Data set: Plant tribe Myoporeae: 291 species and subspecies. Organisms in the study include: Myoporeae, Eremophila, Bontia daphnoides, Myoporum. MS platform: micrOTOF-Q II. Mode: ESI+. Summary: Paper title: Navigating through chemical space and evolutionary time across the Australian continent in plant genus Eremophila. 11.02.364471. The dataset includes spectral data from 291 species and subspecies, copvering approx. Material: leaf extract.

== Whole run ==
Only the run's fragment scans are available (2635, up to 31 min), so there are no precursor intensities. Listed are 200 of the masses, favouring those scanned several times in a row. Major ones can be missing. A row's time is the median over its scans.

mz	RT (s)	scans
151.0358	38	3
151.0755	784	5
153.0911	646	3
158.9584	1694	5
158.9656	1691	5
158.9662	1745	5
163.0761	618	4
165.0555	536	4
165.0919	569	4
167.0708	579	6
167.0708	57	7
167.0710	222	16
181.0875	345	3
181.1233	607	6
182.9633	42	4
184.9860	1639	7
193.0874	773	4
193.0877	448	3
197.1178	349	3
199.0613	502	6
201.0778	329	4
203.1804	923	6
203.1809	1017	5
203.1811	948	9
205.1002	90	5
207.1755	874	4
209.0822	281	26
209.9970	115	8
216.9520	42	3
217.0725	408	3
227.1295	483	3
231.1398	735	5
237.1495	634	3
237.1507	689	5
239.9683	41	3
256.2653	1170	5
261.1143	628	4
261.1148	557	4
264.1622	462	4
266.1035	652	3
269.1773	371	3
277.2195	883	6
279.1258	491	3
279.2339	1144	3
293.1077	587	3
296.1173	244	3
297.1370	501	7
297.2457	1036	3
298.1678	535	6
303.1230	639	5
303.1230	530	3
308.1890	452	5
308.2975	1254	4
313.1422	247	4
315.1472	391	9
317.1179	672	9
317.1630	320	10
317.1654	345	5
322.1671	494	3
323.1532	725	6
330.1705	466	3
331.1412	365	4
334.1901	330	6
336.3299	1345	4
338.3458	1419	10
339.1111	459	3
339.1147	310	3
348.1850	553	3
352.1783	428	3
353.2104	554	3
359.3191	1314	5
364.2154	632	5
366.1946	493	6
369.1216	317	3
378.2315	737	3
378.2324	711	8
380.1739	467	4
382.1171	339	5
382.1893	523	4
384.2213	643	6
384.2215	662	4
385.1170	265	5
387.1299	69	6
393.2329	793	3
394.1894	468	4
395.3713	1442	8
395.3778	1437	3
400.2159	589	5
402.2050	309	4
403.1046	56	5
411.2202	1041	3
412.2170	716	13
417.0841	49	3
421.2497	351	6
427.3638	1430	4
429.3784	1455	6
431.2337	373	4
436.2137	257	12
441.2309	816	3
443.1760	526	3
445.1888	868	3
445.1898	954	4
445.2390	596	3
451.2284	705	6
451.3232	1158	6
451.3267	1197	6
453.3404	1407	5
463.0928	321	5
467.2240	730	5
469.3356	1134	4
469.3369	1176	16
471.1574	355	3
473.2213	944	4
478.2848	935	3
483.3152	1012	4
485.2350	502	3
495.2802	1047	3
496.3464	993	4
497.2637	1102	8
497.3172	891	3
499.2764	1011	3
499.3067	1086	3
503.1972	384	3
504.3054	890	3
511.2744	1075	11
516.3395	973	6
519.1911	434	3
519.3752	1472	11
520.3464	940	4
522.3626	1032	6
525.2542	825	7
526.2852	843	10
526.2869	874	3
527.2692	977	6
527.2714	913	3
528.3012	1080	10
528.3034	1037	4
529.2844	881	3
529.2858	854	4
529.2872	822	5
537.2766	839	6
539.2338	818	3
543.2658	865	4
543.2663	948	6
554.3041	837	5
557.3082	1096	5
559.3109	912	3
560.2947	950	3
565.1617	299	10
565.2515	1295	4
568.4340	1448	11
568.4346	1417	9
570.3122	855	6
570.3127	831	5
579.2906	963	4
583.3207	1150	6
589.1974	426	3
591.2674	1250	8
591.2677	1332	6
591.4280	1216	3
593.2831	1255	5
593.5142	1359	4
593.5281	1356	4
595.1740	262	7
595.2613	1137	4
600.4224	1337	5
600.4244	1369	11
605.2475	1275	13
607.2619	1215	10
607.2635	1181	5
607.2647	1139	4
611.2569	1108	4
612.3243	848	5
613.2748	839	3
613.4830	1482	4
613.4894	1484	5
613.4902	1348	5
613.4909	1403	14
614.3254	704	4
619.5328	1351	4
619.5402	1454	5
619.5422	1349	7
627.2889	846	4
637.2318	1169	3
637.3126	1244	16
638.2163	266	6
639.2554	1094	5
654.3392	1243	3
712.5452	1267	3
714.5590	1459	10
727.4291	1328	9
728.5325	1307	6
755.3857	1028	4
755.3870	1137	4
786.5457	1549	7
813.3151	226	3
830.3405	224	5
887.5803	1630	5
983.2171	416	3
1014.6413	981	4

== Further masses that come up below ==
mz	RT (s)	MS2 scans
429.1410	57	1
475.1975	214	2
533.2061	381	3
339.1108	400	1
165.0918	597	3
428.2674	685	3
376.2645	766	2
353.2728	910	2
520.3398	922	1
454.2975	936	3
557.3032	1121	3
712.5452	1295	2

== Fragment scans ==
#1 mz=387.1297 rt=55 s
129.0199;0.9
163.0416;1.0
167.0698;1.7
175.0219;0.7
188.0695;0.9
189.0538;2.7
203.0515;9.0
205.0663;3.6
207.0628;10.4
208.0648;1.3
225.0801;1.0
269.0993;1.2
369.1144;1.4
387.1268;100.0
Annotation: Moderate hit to Harpagide, CC1(O)CC(O)C2(O)C=COC(OC3OC(CO)C(O)C(O)C3O)C12; C15H24O10 as [M+Na]+. The formula is firmer than the structure. (Prenol lipids).
Peaks:
  m/z 387.1268 C15H24NaO10+ precursor
  m/z 369.1144 C15H22NaO9+ (H2O lost)
  m/z 207.0628 C9H12NaO4+
  m/z 203.0515 C6H12NaO6+
  m/z 189.0538 C11H9O3+

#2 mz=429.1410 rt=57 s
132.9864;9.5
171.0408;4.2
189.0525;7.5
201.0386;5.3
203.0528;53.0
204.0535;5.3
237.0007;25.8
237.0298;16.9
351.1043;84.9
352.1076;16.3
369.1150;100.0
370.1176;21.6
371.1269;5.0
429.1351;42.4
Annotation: Tentatively 8-O-acetylharpagide, CC(=O)OC1(C)CC(O)C2(O)C=COC(OC3OC(CO)C(O)C(O)C3O)C12 or a related isomer (C17H26O11, [M+Na]+). Estimated probability 0.67. Class: Prenol lipids.
Structure candidates for C17H26O11 [M+Na]+, most likely first:
  8-O-acetylharpagide, CC(=O)OC1(C)CC(O)C2(O)C=COC(OC3OC(CO)C(O)C(O)C3O)C12: 35%
  none of these: 65%
Peaks:
  m/z 429.1351 C17H26NaO11+ precursor
  m/z 371.1269 C15H24NaO9+ (C2H2O2 lost)
  m/z 369.1150 C15H22NaO9+ (C2H4O2 lost)
  m/z 237.0007 C8H6NaO7+
  m/z 201.0386 C8H9O6+
  m/z 171.0408 C9H8NaO2+

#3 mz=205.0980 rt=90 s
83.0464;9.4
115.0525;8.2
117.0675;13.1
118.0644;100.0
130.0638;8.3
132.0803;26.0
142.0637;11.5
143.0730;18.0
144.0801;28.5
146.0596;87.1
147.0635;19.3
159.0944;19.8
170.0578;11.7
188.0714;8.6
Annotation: Tentative: Tryptophan (C11H12N2O2, [M+H]+), NC(Cc1c[nH]c2ccccc12)C(=O)O, or a close isomer. (Organoheterocyclic compounds / Indoles and derivatives).
Peaks:
  m/z 188.0714 C11H10NO2+ (NH3 lost)
  m/z 146.0596 C9H8NO+ (C2H5NO lost)
  m/z 144.0801 C10H10N+ (CH3NO2 lost)
  m/z 142.0637 C10H8N+ (CH5NO2 lost)
  m/z 132.0803 C9H10N+ (C2H3NO2 lost)
  m/z 130.0638 C9H8N+ (C2H5NO2 lost)
  m/z 118.0644 C8H8N+ (C3H5NO2 lost)
  m/z 115.0525 C9H7+ (C2H6N2O2 lost)

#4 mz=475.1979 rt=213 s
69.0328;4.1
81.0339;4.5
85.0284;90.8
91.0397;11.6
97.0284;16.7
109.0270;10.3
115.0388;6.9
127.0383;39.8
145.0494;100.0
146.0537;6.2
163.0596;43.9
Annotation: Tentatively amygdalin, N#CC(OC1OC(COC2OC(CO)C(O)C(O)C2O)C(O)C(O)C1O)c1ccccc1 or a related isomer (C20H27NO11, [M+NH4]+). Estimated probability 0.57. Class: Organooxygen compounds.
Peaks:
  m/z 163.0596 C6H11O5+
  m/z 145.0494 C6H9O4+
  m/z 127.0383 C6H7O3+
  m/z 115.0388 C5H7O3+
  m/z 109.0270 C6H5O2+
  m/z 97.0284 C5H5O2+
  m/z 91.0397 C3H7O3+
  m/z 85.0284 C4H5O2+
  m/z 81.0339 C5H5O+
  m/z 69.0328 C4H5O+

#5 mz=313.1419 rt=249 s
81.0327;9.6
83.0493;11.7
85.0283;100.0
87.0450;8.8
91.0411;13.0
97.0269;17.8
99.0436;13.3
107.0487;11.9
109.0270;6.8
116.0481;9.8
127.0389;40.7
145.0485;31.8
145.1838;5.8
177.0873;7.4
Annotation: Likely Prulaurasin, N#CC(OC1OC(CO)C(O)C(O)C1O)c1ccccc1 or a close isomer (C14H17NO6, [M+NH4]+). Estimated probability 0.80. Class: Organooxygen compounds.
Peaks:
  m/z 177.0873 C6H13N2O4+
  m/z 145.0485 C6H9O4+
  m/z 127.0389 C6H7O3+
  m/z 116.0481 C8H6N+
  m/z 109.0270 C6H5O2+
  m/z 107.0487 C7H7O+
  m/z 99.0436 C5H7O2+
  m/z 97.0269 C5H5O2+
  m/z 87.0450 C4H7O2+
  m/z 85.0283 C4H5O2+
  m/z 83.0493 C5H7O+
  m/z 81.0327 C5H5O+

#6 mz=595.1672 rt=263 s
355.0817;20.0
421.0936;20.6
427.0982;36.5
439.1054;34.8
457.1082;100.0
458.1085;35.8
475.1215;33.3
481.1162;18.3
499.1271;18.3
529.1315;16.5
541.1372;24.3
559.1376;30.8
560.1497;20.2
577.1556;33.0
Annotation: Formula C27H30O15, ion [M+H]+. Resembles Vicenin 2 (C1(O)C(c2c(O)c(C3OC(CO)C(O)C(O)C3O)c3oc(-c4ccc(O)cc4)cc(=O)c3c2O)OC(CO)C(O)C1O) but not peak for peak; possibly an isomer. Alternative with the same formula: 5,7-dihydroxy-3-(4-hydroxyphenyl)-6,8-bis[3,4,5-trihydroxy-6-(hydroxymethyl)oxan-2-yl]chromen-4-one (O=c1c(-c2ccc(O)cc2)coc2c(C3OC(CO)C(O)C(O)C3O)c(O)c(C3OC(CO)C(O)C(O)C3O)c(O)c12). (Phenylpropanoids and polyketides > Flavonoids).
Peaks:
  m/z 577.1556 C27H29O14+ (H2O lost)
  m/z 541.1372 C27H25O12+ (3 H2O lost)
  m/z 529.1315 C26H25O12+
  m/z 499.1271 C25H23O11+
  m/z 475.1215 C23H23O11+
  m/z 457.1082 C23H21O10+
  m/z 439.1054 C16H23O14+
  m/z 427.0982 C22H19O9+
  m/z 421.0936 C16H21O13+
  m/z 355.0817 C19H15O7+

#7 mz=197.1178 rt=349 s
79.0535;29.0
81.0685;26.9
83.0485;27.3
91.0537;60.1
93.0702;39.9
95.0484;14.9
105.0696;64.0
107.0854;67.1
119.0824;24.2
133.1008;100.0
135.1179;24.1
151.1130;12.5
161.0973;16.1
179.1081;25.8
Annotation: Tentative: Loliolide (C11H16O3, [M+H]+), CC1(C)CC(O)CC2(C)OC(=O)C=C12, or a close isomer. Belongs to Benzofurans.
Peaks:
  m/z 135.1179 C10H15+ (CH2O3 lost)
  m/z 133.1008 C10H13+ (CH2O2 + H2O lost)
  m/z 107.0854 C8H11+ (C3H6O3 lost)
  m/z 105.0696 C8H9+ (C3H8O3 lost)
  m/z 95.0484 C6H7O+
  m/z 93.0702 C7H9+
  m/z 91.0537 C7H7+
  m/z 81.0685 C6H9+
  m/z 79.0535 C6H7+

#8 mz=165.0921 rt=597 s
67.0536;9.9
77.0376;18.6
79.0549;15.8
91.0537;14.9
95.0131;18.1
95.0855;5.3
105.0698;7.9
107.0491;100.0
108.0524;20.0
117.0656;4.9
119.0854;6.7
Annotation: Tentatively 4-(4-Hydroxyphenyl)butan-2-one, CC(=O)CCc1ccc(O)cc1 (C10H12O2, [M+H]+). Estimated probability 0.65.
Structure candidates for C10H12O2 [M+H]+, most likely first:
  4-(4-Hydroxyphenyl)butan-2-one, CC(=O)CCc1ccc(O)cc1: 65%
  none of these: 35%
Peaks:
  m/z 119.0854 C9H11+ (CH2O2 lost)
  m/z 107.0491 C7H7O+ (C3H6O lost)
  m/z 105.0698 C8H9+ (C2H4O2 lost)
  m/z 95.0855 C7H11+ (C3H2O2 lost)
  m/z 95.0131 C5H3O2+ (C5H10 lost)
  m/z 91.0537 C7H7+ (C3H6O2 lost)
  m/z 79.0549 C6H7+ (C4H6O2 lost)
  m/z 77.0376 C6H5+ (C4H8O2 lost)
  m/z 67.0536 C5H7+ (C5H6O2 lost)

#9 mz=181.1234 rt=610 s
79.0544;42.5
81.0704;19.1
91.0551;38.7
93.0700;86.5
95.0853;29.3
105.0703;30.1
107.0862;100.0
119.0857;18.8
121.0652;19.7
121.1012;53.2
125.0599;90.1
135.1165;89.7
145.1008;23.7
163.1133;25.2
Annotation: Level 3: C11H16O2 | [M+H]+ | Dihydroactinidiolide or isomer | CC1(C)CCCC2(C)OC(=O)C=C12. Belongs to Organoheterocyclic compounds / Benzofurans.
Peaks:
  m/z 145.1008 C11H13+ (2 H2O lost)
  m/z 135.1165 C10H15+ (CH2O2 lost)
  m/z 125.0599 C7H9O2+ (C4H8 lost)
  m/z 121.1012 C9H13+ (C2H4O2 lost)
  m/z 121.0652 C8H9O+ (C3H8O lost)
  m/z 119.0857 C9H11+ (C2H6O2 lost)
  m/z 107.0862 C8H11+ (C3H6O2 lost)
  m/z 105.0703 C8H9+ (C3H8O2 lost)
  m/z 95.0853 C7H11+ (C4H6O2 lost)
  m/z 93.0700 C7H9+ (C4H8O2 lost)
  m/z 91.0551 C7H7+ (C4H10O2 lost)
  m/z 81.0704 C6H9+
  m/z 79.0544 C6H7+

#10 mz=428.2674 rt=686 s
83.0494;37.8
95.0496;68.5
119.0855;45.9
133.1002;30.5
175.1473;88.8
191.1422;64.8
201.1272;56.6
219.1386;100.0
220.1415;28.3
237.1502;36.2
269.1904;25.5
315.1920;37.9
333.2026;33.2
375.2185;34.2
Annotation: Formula C22H34O7, ion [M+NH4]+. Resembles Forskolin (C=CC1(C)CC(=O)C2(O)C(C)(O1)C(OC(C)=O)C(O)C1C(C)(C)CCC(O)C12C) but not peak for peak; possibly an isomer. Compound class: Prenol lipids.
Peaks:
  m/z 375.2185 C22H31O5+ (2 H2O + NH3 lost)
  m/z 333.2026 C20H29O4+
  m/z 315.1920 C20H27O3+
  m/z 269.1904 C19H25O+
  m/z 237.1502 C14H21O3+
  m/z 219.1386 C14H19O2+
  m/z 201.1272 C14H17O+
  m/z 191.1422 C13H19O+
  m/z 175.1473 C13H19+
  m/z 133.1002 C10H13+
  m/z 119.0855 C9H11+
  m/z 95.0496 C6H7O+
  m/z 83.0494 C5H7O+

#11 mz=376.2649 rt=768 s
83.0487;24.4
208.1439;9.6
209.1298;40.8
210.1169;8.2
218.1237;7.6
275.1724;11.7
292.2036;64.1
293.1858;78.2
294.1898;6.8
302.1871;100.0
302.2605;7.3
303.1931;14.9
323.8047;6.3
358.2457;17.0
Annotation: [M+H]+ of C21H33N3O3, probably CC(C)(C)C(=O)Nc1cc(NC(=O)C(C)(C)C)cc(NC(=O)C(C)(C)C)c1. Estimated probability 0.74.
Structure candidates for C21H33N3O3 [M+H]+, most likely first:
  CC(C)(C)C(=O)Nc1cc(NC(=O)C(C)(C)C)cc(NC(=O)C(C)(C)C)c1: 74%
  none of these: 26%
Peaks:
  m/z 358.2457 C21H32N3O2+ (H2O lost)
  m/z 302.2605 C19H32N3+ (C2H2O3 lost)
  m/z 302.1871 C17H24N3O2+ (C4H10O lost)
  m/z 293.1858 C16H25N2O3+ (C5H9N lost)
  m/z 275.1724 C16H23N2O2+ (piece *c1cc(NC(=O)C(C)(C)C)cc(NC(=O)C(C)(C)C)c1)
  m/z 209.1298 C11H17N2O2+
  m/z 208.1439 C11H18N3O+
  m/z 83.0487 C5H7O+

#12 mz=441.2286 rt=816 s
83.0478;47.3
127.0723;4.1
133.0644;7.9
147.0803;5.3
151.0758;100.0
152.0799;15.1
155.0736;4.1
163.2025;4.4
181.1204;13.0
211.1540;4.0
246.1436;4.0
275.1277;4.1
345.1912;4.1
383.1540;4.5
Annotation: Tentatively COCC(Cc1ccc(OC)c(OC)c1)C(COC)Cc1ccc(OC)c(OC)c1 (C24H34O6, [M+Na]+). Estimated probability 0.56.
Structure candidates for C24H34O6 [M+Na]+, most likely first:
  COCC(Cc1ccc(OC)c(OC)c1)C(COC)Cc1ccc(OC)c(OC)c1: 56%
  none of these: 44%
Peaks:
  m/z 275.1277 C16H19O4+
  m/z 151.0758 C9H11O2+
  m/z 147.0803 C10H11O+
  m/z 133.0644 C9H9O+
  m/z 127.0723 C5H12NaO2+

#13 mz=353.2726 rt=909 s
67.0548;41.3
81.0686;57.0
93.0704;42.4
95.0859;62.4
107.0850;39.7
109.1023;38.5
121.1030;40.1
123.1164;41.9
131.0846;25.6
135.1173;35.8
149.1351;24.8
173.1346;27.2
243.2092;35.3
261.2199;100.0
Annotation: [M+H]+ of MG 18:3, C21H36O4. Estimated probability 0.92.
Peaks:
  m/z 261.2199 C18H29O+ (C3H8O3 lost)
  m/z 243.2092 C18H27+
  m/z 135.1173 C10H15+
  m/z 131.0846 C10H11+
  m/z 123.1164 C9H15+
  m/z 109.1023 C8H13+
  m/z 107.0850 C8H11+
  m/z 95.0859 C7H11+
  m/z 93.0704 C7H9+
  m/z 81.0686 C6H9+
  m/z 67.0548 C5H7+

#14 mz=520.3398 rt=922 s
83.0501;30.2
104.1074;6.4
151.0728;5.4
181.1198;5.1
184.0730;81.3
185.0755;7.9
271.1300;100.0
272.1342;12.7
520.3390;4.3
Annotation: Level 3: LPC 18:2 | C26H50NO7P | [M+H]+.
Peaks:
  m/z 520.3390 C26H51NO7P+ precursor
  m/z 184.0730 C5H15NO4P+
  m/z 104.1074 C5H14NO+
  m/z 83.0501 C5H7O+

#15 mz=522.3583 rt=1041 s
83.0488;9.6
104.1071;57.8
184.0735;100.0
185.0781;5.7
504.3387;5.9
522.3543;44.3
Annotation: [M+H]+ of LPC 18:1, C26H52NO7P (rule-based lipid annotation).
Peaks:
  m/z 522.3543 C26H53NO7P+ precursor
  m/z 504.3387 C26H51NO6P+ (H2O lost)
  m/z 104.1071 C5H14NO+
  m/z 83.0488 C5H7O+

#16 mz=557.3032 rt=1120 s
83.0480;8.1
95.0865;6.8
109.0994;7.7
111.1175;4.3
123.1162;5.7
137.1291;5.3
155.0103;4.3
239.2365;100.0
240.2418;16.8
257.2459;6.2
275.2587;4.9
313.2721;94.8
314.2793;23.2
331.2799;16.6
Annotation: Tentatively the lipid SQMG 16:0 (C25H48O11S, [M+H]+). Estimated probability 0.65.
Peaks:
  m/z 313.2721 C19H37O3+
  m/z 275.2587 C16H35O3+
  m/z 257.2459 C16H33O2+
  m/z 239.2365 C16H31O+
  m/z 123.1162 C9H15+
  m/z 111.1175 C8H15+
  m/z 109.0994 C8H13+
  m/z 95.0865 C7H11+
  m/z 83.0480 C5H7O+

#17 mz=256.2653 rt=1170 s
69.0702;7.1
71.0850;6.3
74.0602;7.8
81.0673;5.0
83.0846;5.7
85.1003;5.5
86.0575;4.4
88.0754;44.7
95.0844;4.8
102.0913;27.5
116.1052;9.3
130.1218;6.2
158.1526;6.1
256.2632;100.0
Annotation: Likely Palmitamide, CCCCCCCCCCCCCCCC(N)=O or a close isomer (C16H33NO, [M+H]+). Estimated probability 0.85. Class: Fatty Acyls.
Peaks:
  m/z 256.2632 C16H34NO+ precursor
  m/z 158.1526 C9H20NO+ (C7H14 lost)
  m/z 130.1218 C7H16NO+
  m/z 116.1052 C6H14NO+
  m/z 102.0913 C5H12NO+
  m/z 95.0844 C7H11+
  m/z 88.0754 C4H10NO+
  m/z 85.1003 C6H13+
  m/z 83.0846 C6H11+
  m/z 74.0602 C3H8NO+
  m/z 71.0850 C5H11+
  m/z 69.0702 C5H9+

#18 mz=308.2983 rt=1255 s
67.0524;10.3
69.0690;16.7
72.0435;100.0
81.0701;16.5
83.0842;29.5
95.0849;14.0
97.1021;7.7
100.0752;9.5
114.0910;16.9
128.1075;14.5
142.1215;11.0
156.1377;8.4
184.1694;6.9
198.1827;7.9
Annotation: Tentatively the lipid FA 18:2 amide of dimethylamine (C20H37NO, [M+H]+). Estimated probability 0.62.
Peaks:
  m/z 184.1694 C11H22NO+
  m/z 156.1377 C9H18NO+
  m/z 142.1215 C8H16NO+
  m/z 128.1075 C7H14NO+
  m/z 114.0910 C6H12NO+
  m/z 100.0752 C5H10NO+
  m/z 97.1021 C7H13+
  m/z 95.0849 C7H11+
  m/z 83.0842 C6H11+
  m/z 81.0701 C6H9+
  m/z 72.0435 C3H6NO+
  m/z 69.0690 C5H9+

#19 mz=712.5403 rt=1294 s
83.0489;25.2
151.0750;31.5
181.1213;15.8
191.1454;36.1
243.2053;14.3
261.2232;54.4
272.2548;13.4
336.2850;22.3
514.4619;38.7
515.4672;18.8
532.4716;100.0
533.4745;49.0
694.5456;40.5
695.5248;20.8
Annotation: Tentatively the lipid HexCer 34:3;O3 (C40H73NO9, [M+H]+). Estimated probability 0.58.
Peaks:
  m/z 532.4716 C34H62NO3+
  m/z 514.4619 C34H60NO2+
  m/z 181.1213 C11H17O2+
  m/z 151.0750 C9H11O2+
  m/z 83.0489 C5H7O+

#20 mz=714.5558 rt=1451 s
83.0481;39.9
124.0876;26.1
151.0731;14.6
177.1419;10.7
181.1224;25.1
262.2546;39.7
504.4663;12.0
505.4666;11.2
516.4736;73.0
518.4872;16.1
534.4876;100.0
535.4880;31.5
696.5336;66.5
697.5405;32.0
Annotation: Tentatively the lipid HexCer 34:2;O3 (C40H75NO9, [M+H]+). Estimated probability 0.65.
Peaks:
  m/z 696.5336 C40H74NO8+ (H2O lost)
  m/z 534.4876 C34H64NO3+
  m/z 518.4872 C34H64NO2+
  m/z 516.4736 C34H62NO2+
  m/z 262.2546 C18H32N+
  m/z 181.1224 C11H17O2+
  m/z 83.0481 C5H7O+

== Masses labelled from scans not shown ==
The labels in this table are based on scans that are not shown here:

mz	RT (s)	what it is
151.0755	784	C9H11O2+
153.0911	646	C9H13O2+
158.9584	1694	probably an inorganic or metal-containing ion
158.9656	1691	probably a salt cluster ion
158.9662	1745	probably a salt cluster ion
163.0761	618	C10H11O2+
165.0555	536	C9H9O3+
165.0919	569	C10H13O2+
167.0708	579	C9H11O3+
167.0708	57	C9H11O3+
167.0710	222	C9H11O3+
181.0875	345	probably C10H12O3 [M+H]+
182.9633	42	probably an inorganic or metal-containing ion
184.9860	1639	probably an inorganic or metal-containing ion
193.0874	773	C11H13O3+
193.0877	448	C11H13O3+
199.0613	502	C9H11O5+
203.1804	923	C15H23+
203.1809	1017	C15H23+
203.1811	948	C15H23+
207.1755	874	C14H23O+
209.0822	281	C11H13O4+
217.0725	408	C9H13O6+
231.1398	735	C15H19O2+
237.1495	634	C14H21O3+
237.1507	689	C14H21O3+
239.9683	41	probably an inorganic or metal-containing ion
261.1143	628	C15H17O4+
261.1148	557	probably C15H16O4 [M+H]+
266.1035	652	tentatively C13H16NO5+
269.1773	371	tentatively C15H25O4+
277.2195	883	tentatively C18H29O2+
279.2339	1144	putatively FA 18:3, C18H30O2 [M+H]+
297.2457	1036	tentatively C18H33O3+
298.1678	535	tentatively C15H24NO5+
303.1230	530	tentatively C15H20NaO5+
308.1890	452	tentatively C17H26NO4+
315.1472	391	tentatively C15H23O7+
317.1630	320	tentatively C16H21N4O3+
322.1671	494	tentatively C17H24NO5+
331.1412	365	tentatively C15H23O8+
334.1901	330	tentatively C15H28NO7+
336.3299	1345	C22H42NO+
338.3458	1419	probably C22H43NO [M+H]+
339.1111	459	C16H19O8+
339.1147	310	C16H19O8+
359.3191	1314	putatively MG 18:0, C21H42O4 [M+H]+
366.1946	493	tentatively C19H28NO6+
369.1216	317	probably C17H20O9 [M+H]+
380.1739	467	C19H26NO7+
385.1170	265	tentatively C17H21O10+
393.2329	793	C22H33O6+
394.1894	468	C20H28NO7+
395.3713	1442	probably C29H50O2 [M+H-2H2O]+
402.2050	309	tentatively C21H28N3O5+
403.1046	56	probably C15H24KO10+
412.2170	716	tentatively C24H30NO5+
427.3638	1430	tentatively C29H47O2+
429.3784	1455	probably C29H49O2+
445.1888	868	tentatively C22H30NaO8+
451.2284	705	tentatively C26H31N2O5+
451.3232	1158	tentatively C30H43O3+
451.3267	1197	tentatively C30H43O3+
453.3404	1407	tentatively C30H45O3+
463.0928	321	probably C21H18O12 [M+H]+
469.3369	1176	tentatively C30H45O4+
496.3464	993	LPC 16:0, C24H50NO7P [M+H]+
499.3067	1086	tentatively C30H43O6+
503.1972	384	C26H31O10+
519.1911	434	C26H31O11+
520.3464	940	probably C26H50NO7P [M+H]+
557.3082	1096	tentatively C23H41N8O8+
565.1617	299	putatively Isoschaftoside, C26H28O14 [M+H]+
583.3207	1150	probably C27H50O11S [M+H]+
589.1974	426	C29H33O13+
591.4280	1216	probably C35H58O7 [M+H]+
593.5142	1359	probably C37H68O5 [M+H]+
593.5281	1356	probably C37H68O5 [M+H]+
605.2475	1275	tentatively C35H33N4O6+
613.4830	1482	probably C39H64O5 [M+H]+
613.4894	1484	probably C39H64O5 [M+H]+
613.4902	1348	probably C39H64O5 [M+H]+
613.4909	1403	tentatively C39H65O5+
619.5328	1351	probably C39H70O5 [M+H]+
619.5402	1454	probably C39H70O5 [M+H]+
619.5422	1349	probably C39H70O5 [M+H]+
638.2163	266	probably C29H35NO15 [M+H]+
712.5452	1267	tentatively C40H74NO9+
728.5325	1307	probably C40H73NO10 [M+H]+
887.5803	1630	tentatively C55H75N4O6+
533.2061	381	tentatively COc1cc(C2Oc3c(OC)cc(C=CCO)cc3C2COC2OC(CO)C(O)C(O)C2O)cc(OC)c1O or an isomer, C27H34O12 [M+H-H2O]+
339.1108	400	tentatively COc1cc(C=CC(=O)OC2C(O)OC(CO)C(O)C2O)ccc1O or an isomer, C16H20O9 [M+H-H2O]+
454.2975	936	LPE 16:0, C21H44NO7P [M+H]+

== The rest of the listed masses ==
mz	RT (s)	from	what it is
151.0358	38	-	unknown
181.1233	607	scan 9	tentatively Dihydroactinidiolide or an isomer, C11H16O2 [M+H]+
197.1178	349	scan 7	tentatively Loliolide or an isomer, C11H16O3 [M+H]+
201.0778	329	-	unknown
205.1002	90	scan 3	tentatively Tryptophan or an isomer, C11H12N2O2 [M+H]+
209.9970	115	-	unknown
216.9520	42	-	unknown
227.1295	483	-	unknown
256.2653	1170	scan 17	likely Palmitamide or an isomer, C16H33NO [M+H]+, usually a lab contaminant
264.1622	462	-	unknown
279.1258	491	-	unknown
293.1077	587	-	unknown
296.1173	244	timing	probably [M+H]+ of the molecule that gives 313.1422 (likely Prulaurasin or an isomer)
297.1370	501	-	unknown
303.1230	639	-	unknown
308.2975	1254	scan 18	tentatively FA 18:2 amide of dimethylamine, C20H37NO [M+H]+
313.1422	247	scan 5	likely Prulaurasin or an isomer, C14H17NO6 [M+NH4]+
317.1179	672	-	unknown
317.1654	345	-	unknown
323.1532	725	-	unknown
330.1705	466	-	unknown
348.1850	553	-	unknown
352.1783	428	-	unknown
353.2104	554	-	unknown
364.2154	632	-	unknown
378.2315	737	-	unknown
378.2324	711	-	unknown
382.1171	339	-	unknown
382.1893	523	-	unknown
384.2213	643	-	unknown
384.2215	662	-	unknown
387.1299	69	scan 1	tentatively Harpagide or an isomer, C15H24O10 [M+Na]+
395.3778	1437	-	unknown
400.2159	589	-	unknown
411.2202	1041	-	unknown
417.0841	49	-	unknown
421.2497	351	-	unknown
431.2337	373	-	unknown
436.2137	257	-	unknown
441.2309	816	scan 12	tentatively COCC(Cc1ccc(OC)c(OC)c1)C(COC)Cc1ccc(OC)c(OC)c1, C24H34O6 [M+Na]+
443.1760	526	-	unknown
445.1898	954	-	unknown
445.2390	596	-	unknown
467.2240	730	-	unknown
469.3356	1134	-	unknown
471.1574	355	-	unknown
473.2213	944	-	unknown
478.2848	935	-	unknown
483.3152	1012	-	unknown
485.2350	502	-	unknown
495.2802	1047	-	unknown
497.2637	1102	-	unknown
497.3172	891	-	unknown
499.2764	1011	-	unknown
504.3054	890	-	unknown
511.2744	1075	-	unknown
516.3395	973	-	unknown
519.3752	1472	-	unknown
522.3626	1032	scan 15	LPC 18:1, C26H52NO7P [M+H]+
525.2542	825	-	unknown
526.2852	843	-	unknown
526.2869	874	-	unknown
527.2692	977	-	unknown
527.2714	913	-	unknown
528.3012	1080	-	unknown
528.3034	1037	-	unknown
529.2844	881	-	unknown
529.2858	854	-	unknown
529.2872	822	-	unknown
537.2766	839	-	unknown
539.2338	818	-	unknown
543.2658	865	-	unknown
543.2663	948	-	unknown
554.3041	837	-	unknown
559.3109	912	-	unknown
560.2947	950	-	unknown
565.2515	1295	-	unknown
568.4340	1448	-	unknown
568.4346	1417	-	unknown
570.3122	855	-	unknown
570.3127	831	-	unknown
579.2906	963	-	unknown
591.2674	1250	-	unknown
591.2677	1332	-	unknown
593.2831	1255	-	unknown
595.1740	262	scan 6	tentatively Vicenin 2 or an isomer, C27H30O15 [M+H]+
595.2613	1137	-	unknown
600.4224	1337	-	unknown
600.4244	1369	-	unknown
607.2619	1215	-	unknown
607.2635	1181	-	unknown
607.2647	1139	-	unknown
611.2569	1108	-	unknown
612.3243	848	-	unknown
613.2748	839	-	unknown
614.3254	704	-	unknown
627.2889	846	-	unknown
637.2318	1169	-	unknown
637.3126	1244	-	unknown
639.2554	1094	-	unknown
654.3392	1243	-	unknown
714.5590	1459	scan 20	tentatively HexCer 34:2;O3, C40H75NO9 [M+H]+
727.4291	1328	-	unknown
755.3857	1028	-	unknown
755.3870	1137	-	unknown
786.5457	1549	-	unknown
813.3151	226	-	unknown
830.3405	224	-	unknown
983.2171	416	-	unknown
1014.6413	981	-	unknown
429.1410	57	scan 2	tentatively 8-O-acetylharpagide or an isomer, C17H26O11 [M+Na]+
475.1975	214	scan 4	tentatively amygdalin or an isomer, C20H27NO11 [M+NH4]+
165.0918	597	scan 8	tentatively 4-(4-Hydroxyphenyl)butan-2-one, C10H12O2 [M+H]+
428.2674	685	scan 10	tentatively Forskolin or an isomer, C22H34O7 [M+NH4]+
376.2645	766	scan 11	likely CC(C)(C)C(=O)Nc1cc(NC(=O)C(C)(C)C)cc(NC(=O)C(C)(C)C)c1, C21H33N3O3 [M+H]+, usually a lab contaminant
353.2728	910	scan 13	MG 18:3, C21H36O4 [M+H]+
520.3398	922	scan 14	LPC 18:2, C26H50NO7P [M+H]+
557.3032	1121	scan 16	tentatively SQMG 16:0, C25H48O11S [M+H]+
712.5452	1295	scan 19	tentatively HexCer 34:3;O3, C40H73NO9 [M+H]+

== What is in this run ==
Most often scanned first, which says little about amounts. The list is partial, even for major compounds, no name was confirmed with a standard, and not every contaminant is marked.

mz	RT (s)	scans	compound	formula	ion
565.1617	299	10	putatively Isoschaftoside	C26H28O14	[M+H]+
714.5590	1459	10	tentatively HexCer 34:2;O3	C40H75NO9	[M+H]+
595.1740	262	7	tentatively Vicenin 2 or an isomer	C27H30O15	[M+H]+
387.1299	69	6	tentatively Harpagide or an isomer	C15H24O10	[M+Na]+
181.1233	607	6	tentatively Dihydroactinidiolide or an isomer	C11H16O2	[M+H]+
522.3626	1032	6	LPC 18:1	C26H52NO7P	[M+H]+
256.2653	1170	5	likely Palmitamide or an isomer, usually a lab contaminant	C16H33NO	[M+H]+
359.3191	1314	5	putatively MG 18:0	C21H42O4	[M+H]+
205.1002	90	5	tentatively Tryptophan or an isomer	C11H12N2O2	[M+H]+
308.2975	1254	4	tentatively FA 18:2 amide of dimethylamine	C20H37NO	[M+H]+
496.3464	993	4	LPC 16:0	C24H50NO7P	[M+H]+
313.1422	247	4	likely Prulaurasin or an isomer	C14H17NO6	[M+NH4]+
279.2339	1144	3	putatively FA 18:3	C18H30O2	[M+H]+
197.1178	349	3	tentatively Loliolide or an isomer	C11H16O3	[M+H]+
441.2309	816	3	tentatively COCC(Cc1ccc(OC)c(OC)c1)C(COC)Cc1ccc(OC)c(OC)c1	C24H34O6	[M+Na]+
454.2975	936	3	LPE 16:0	C21H44NO7P	[M+H]+
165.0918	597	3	tentatively 4-(4-Hydroxyphenyl)butan-2-one	C10H12O2	[M+H]+
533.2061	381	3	tentatively COc1cc(C2Oc3c(OC)cc(C=CCO)cc3C2COC2OC(CO)C(O)C(O)C2O)cc(OC)c1O or an isomer	C27H34O12	[M+H-H2O]+
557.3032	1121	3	tentatively SQMG 16:0	C25H48O11S	[M+H]+
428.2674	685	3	tentatively Forskolin or an isomer	C22H34O7	[M+NH4]+
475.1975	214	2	tentatively amygdalin or an isomer	C20H27NO11	[M+NH4]+
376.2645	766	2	likely CC(C)(C)C(=O)Nc1cc(NC(=O)C(C)(C)C)cc(NC(=O)C(C)(C)C)c1, usually a lab contaminant	C21H33N3O3	[M+H]+
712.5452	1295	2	tentatively HexCer 34:3;O3	C40H73NO9	[M+H]+
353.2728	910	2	MG 18:3	C21H36O4	[M+H]+
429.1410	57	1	tentatively 8-O-acetylharpagide or an isomer	C17H26O11	[M+Na]+
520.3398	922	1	LPC 18:2	C26H50NO7P	[M+H]+
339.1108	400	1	tentatively COc1cc(C=CC(=O)OC2C(O)OC(CO)C(O)C2O)ccc1O or an isomer	C16H20O9	[M+H-H2O]+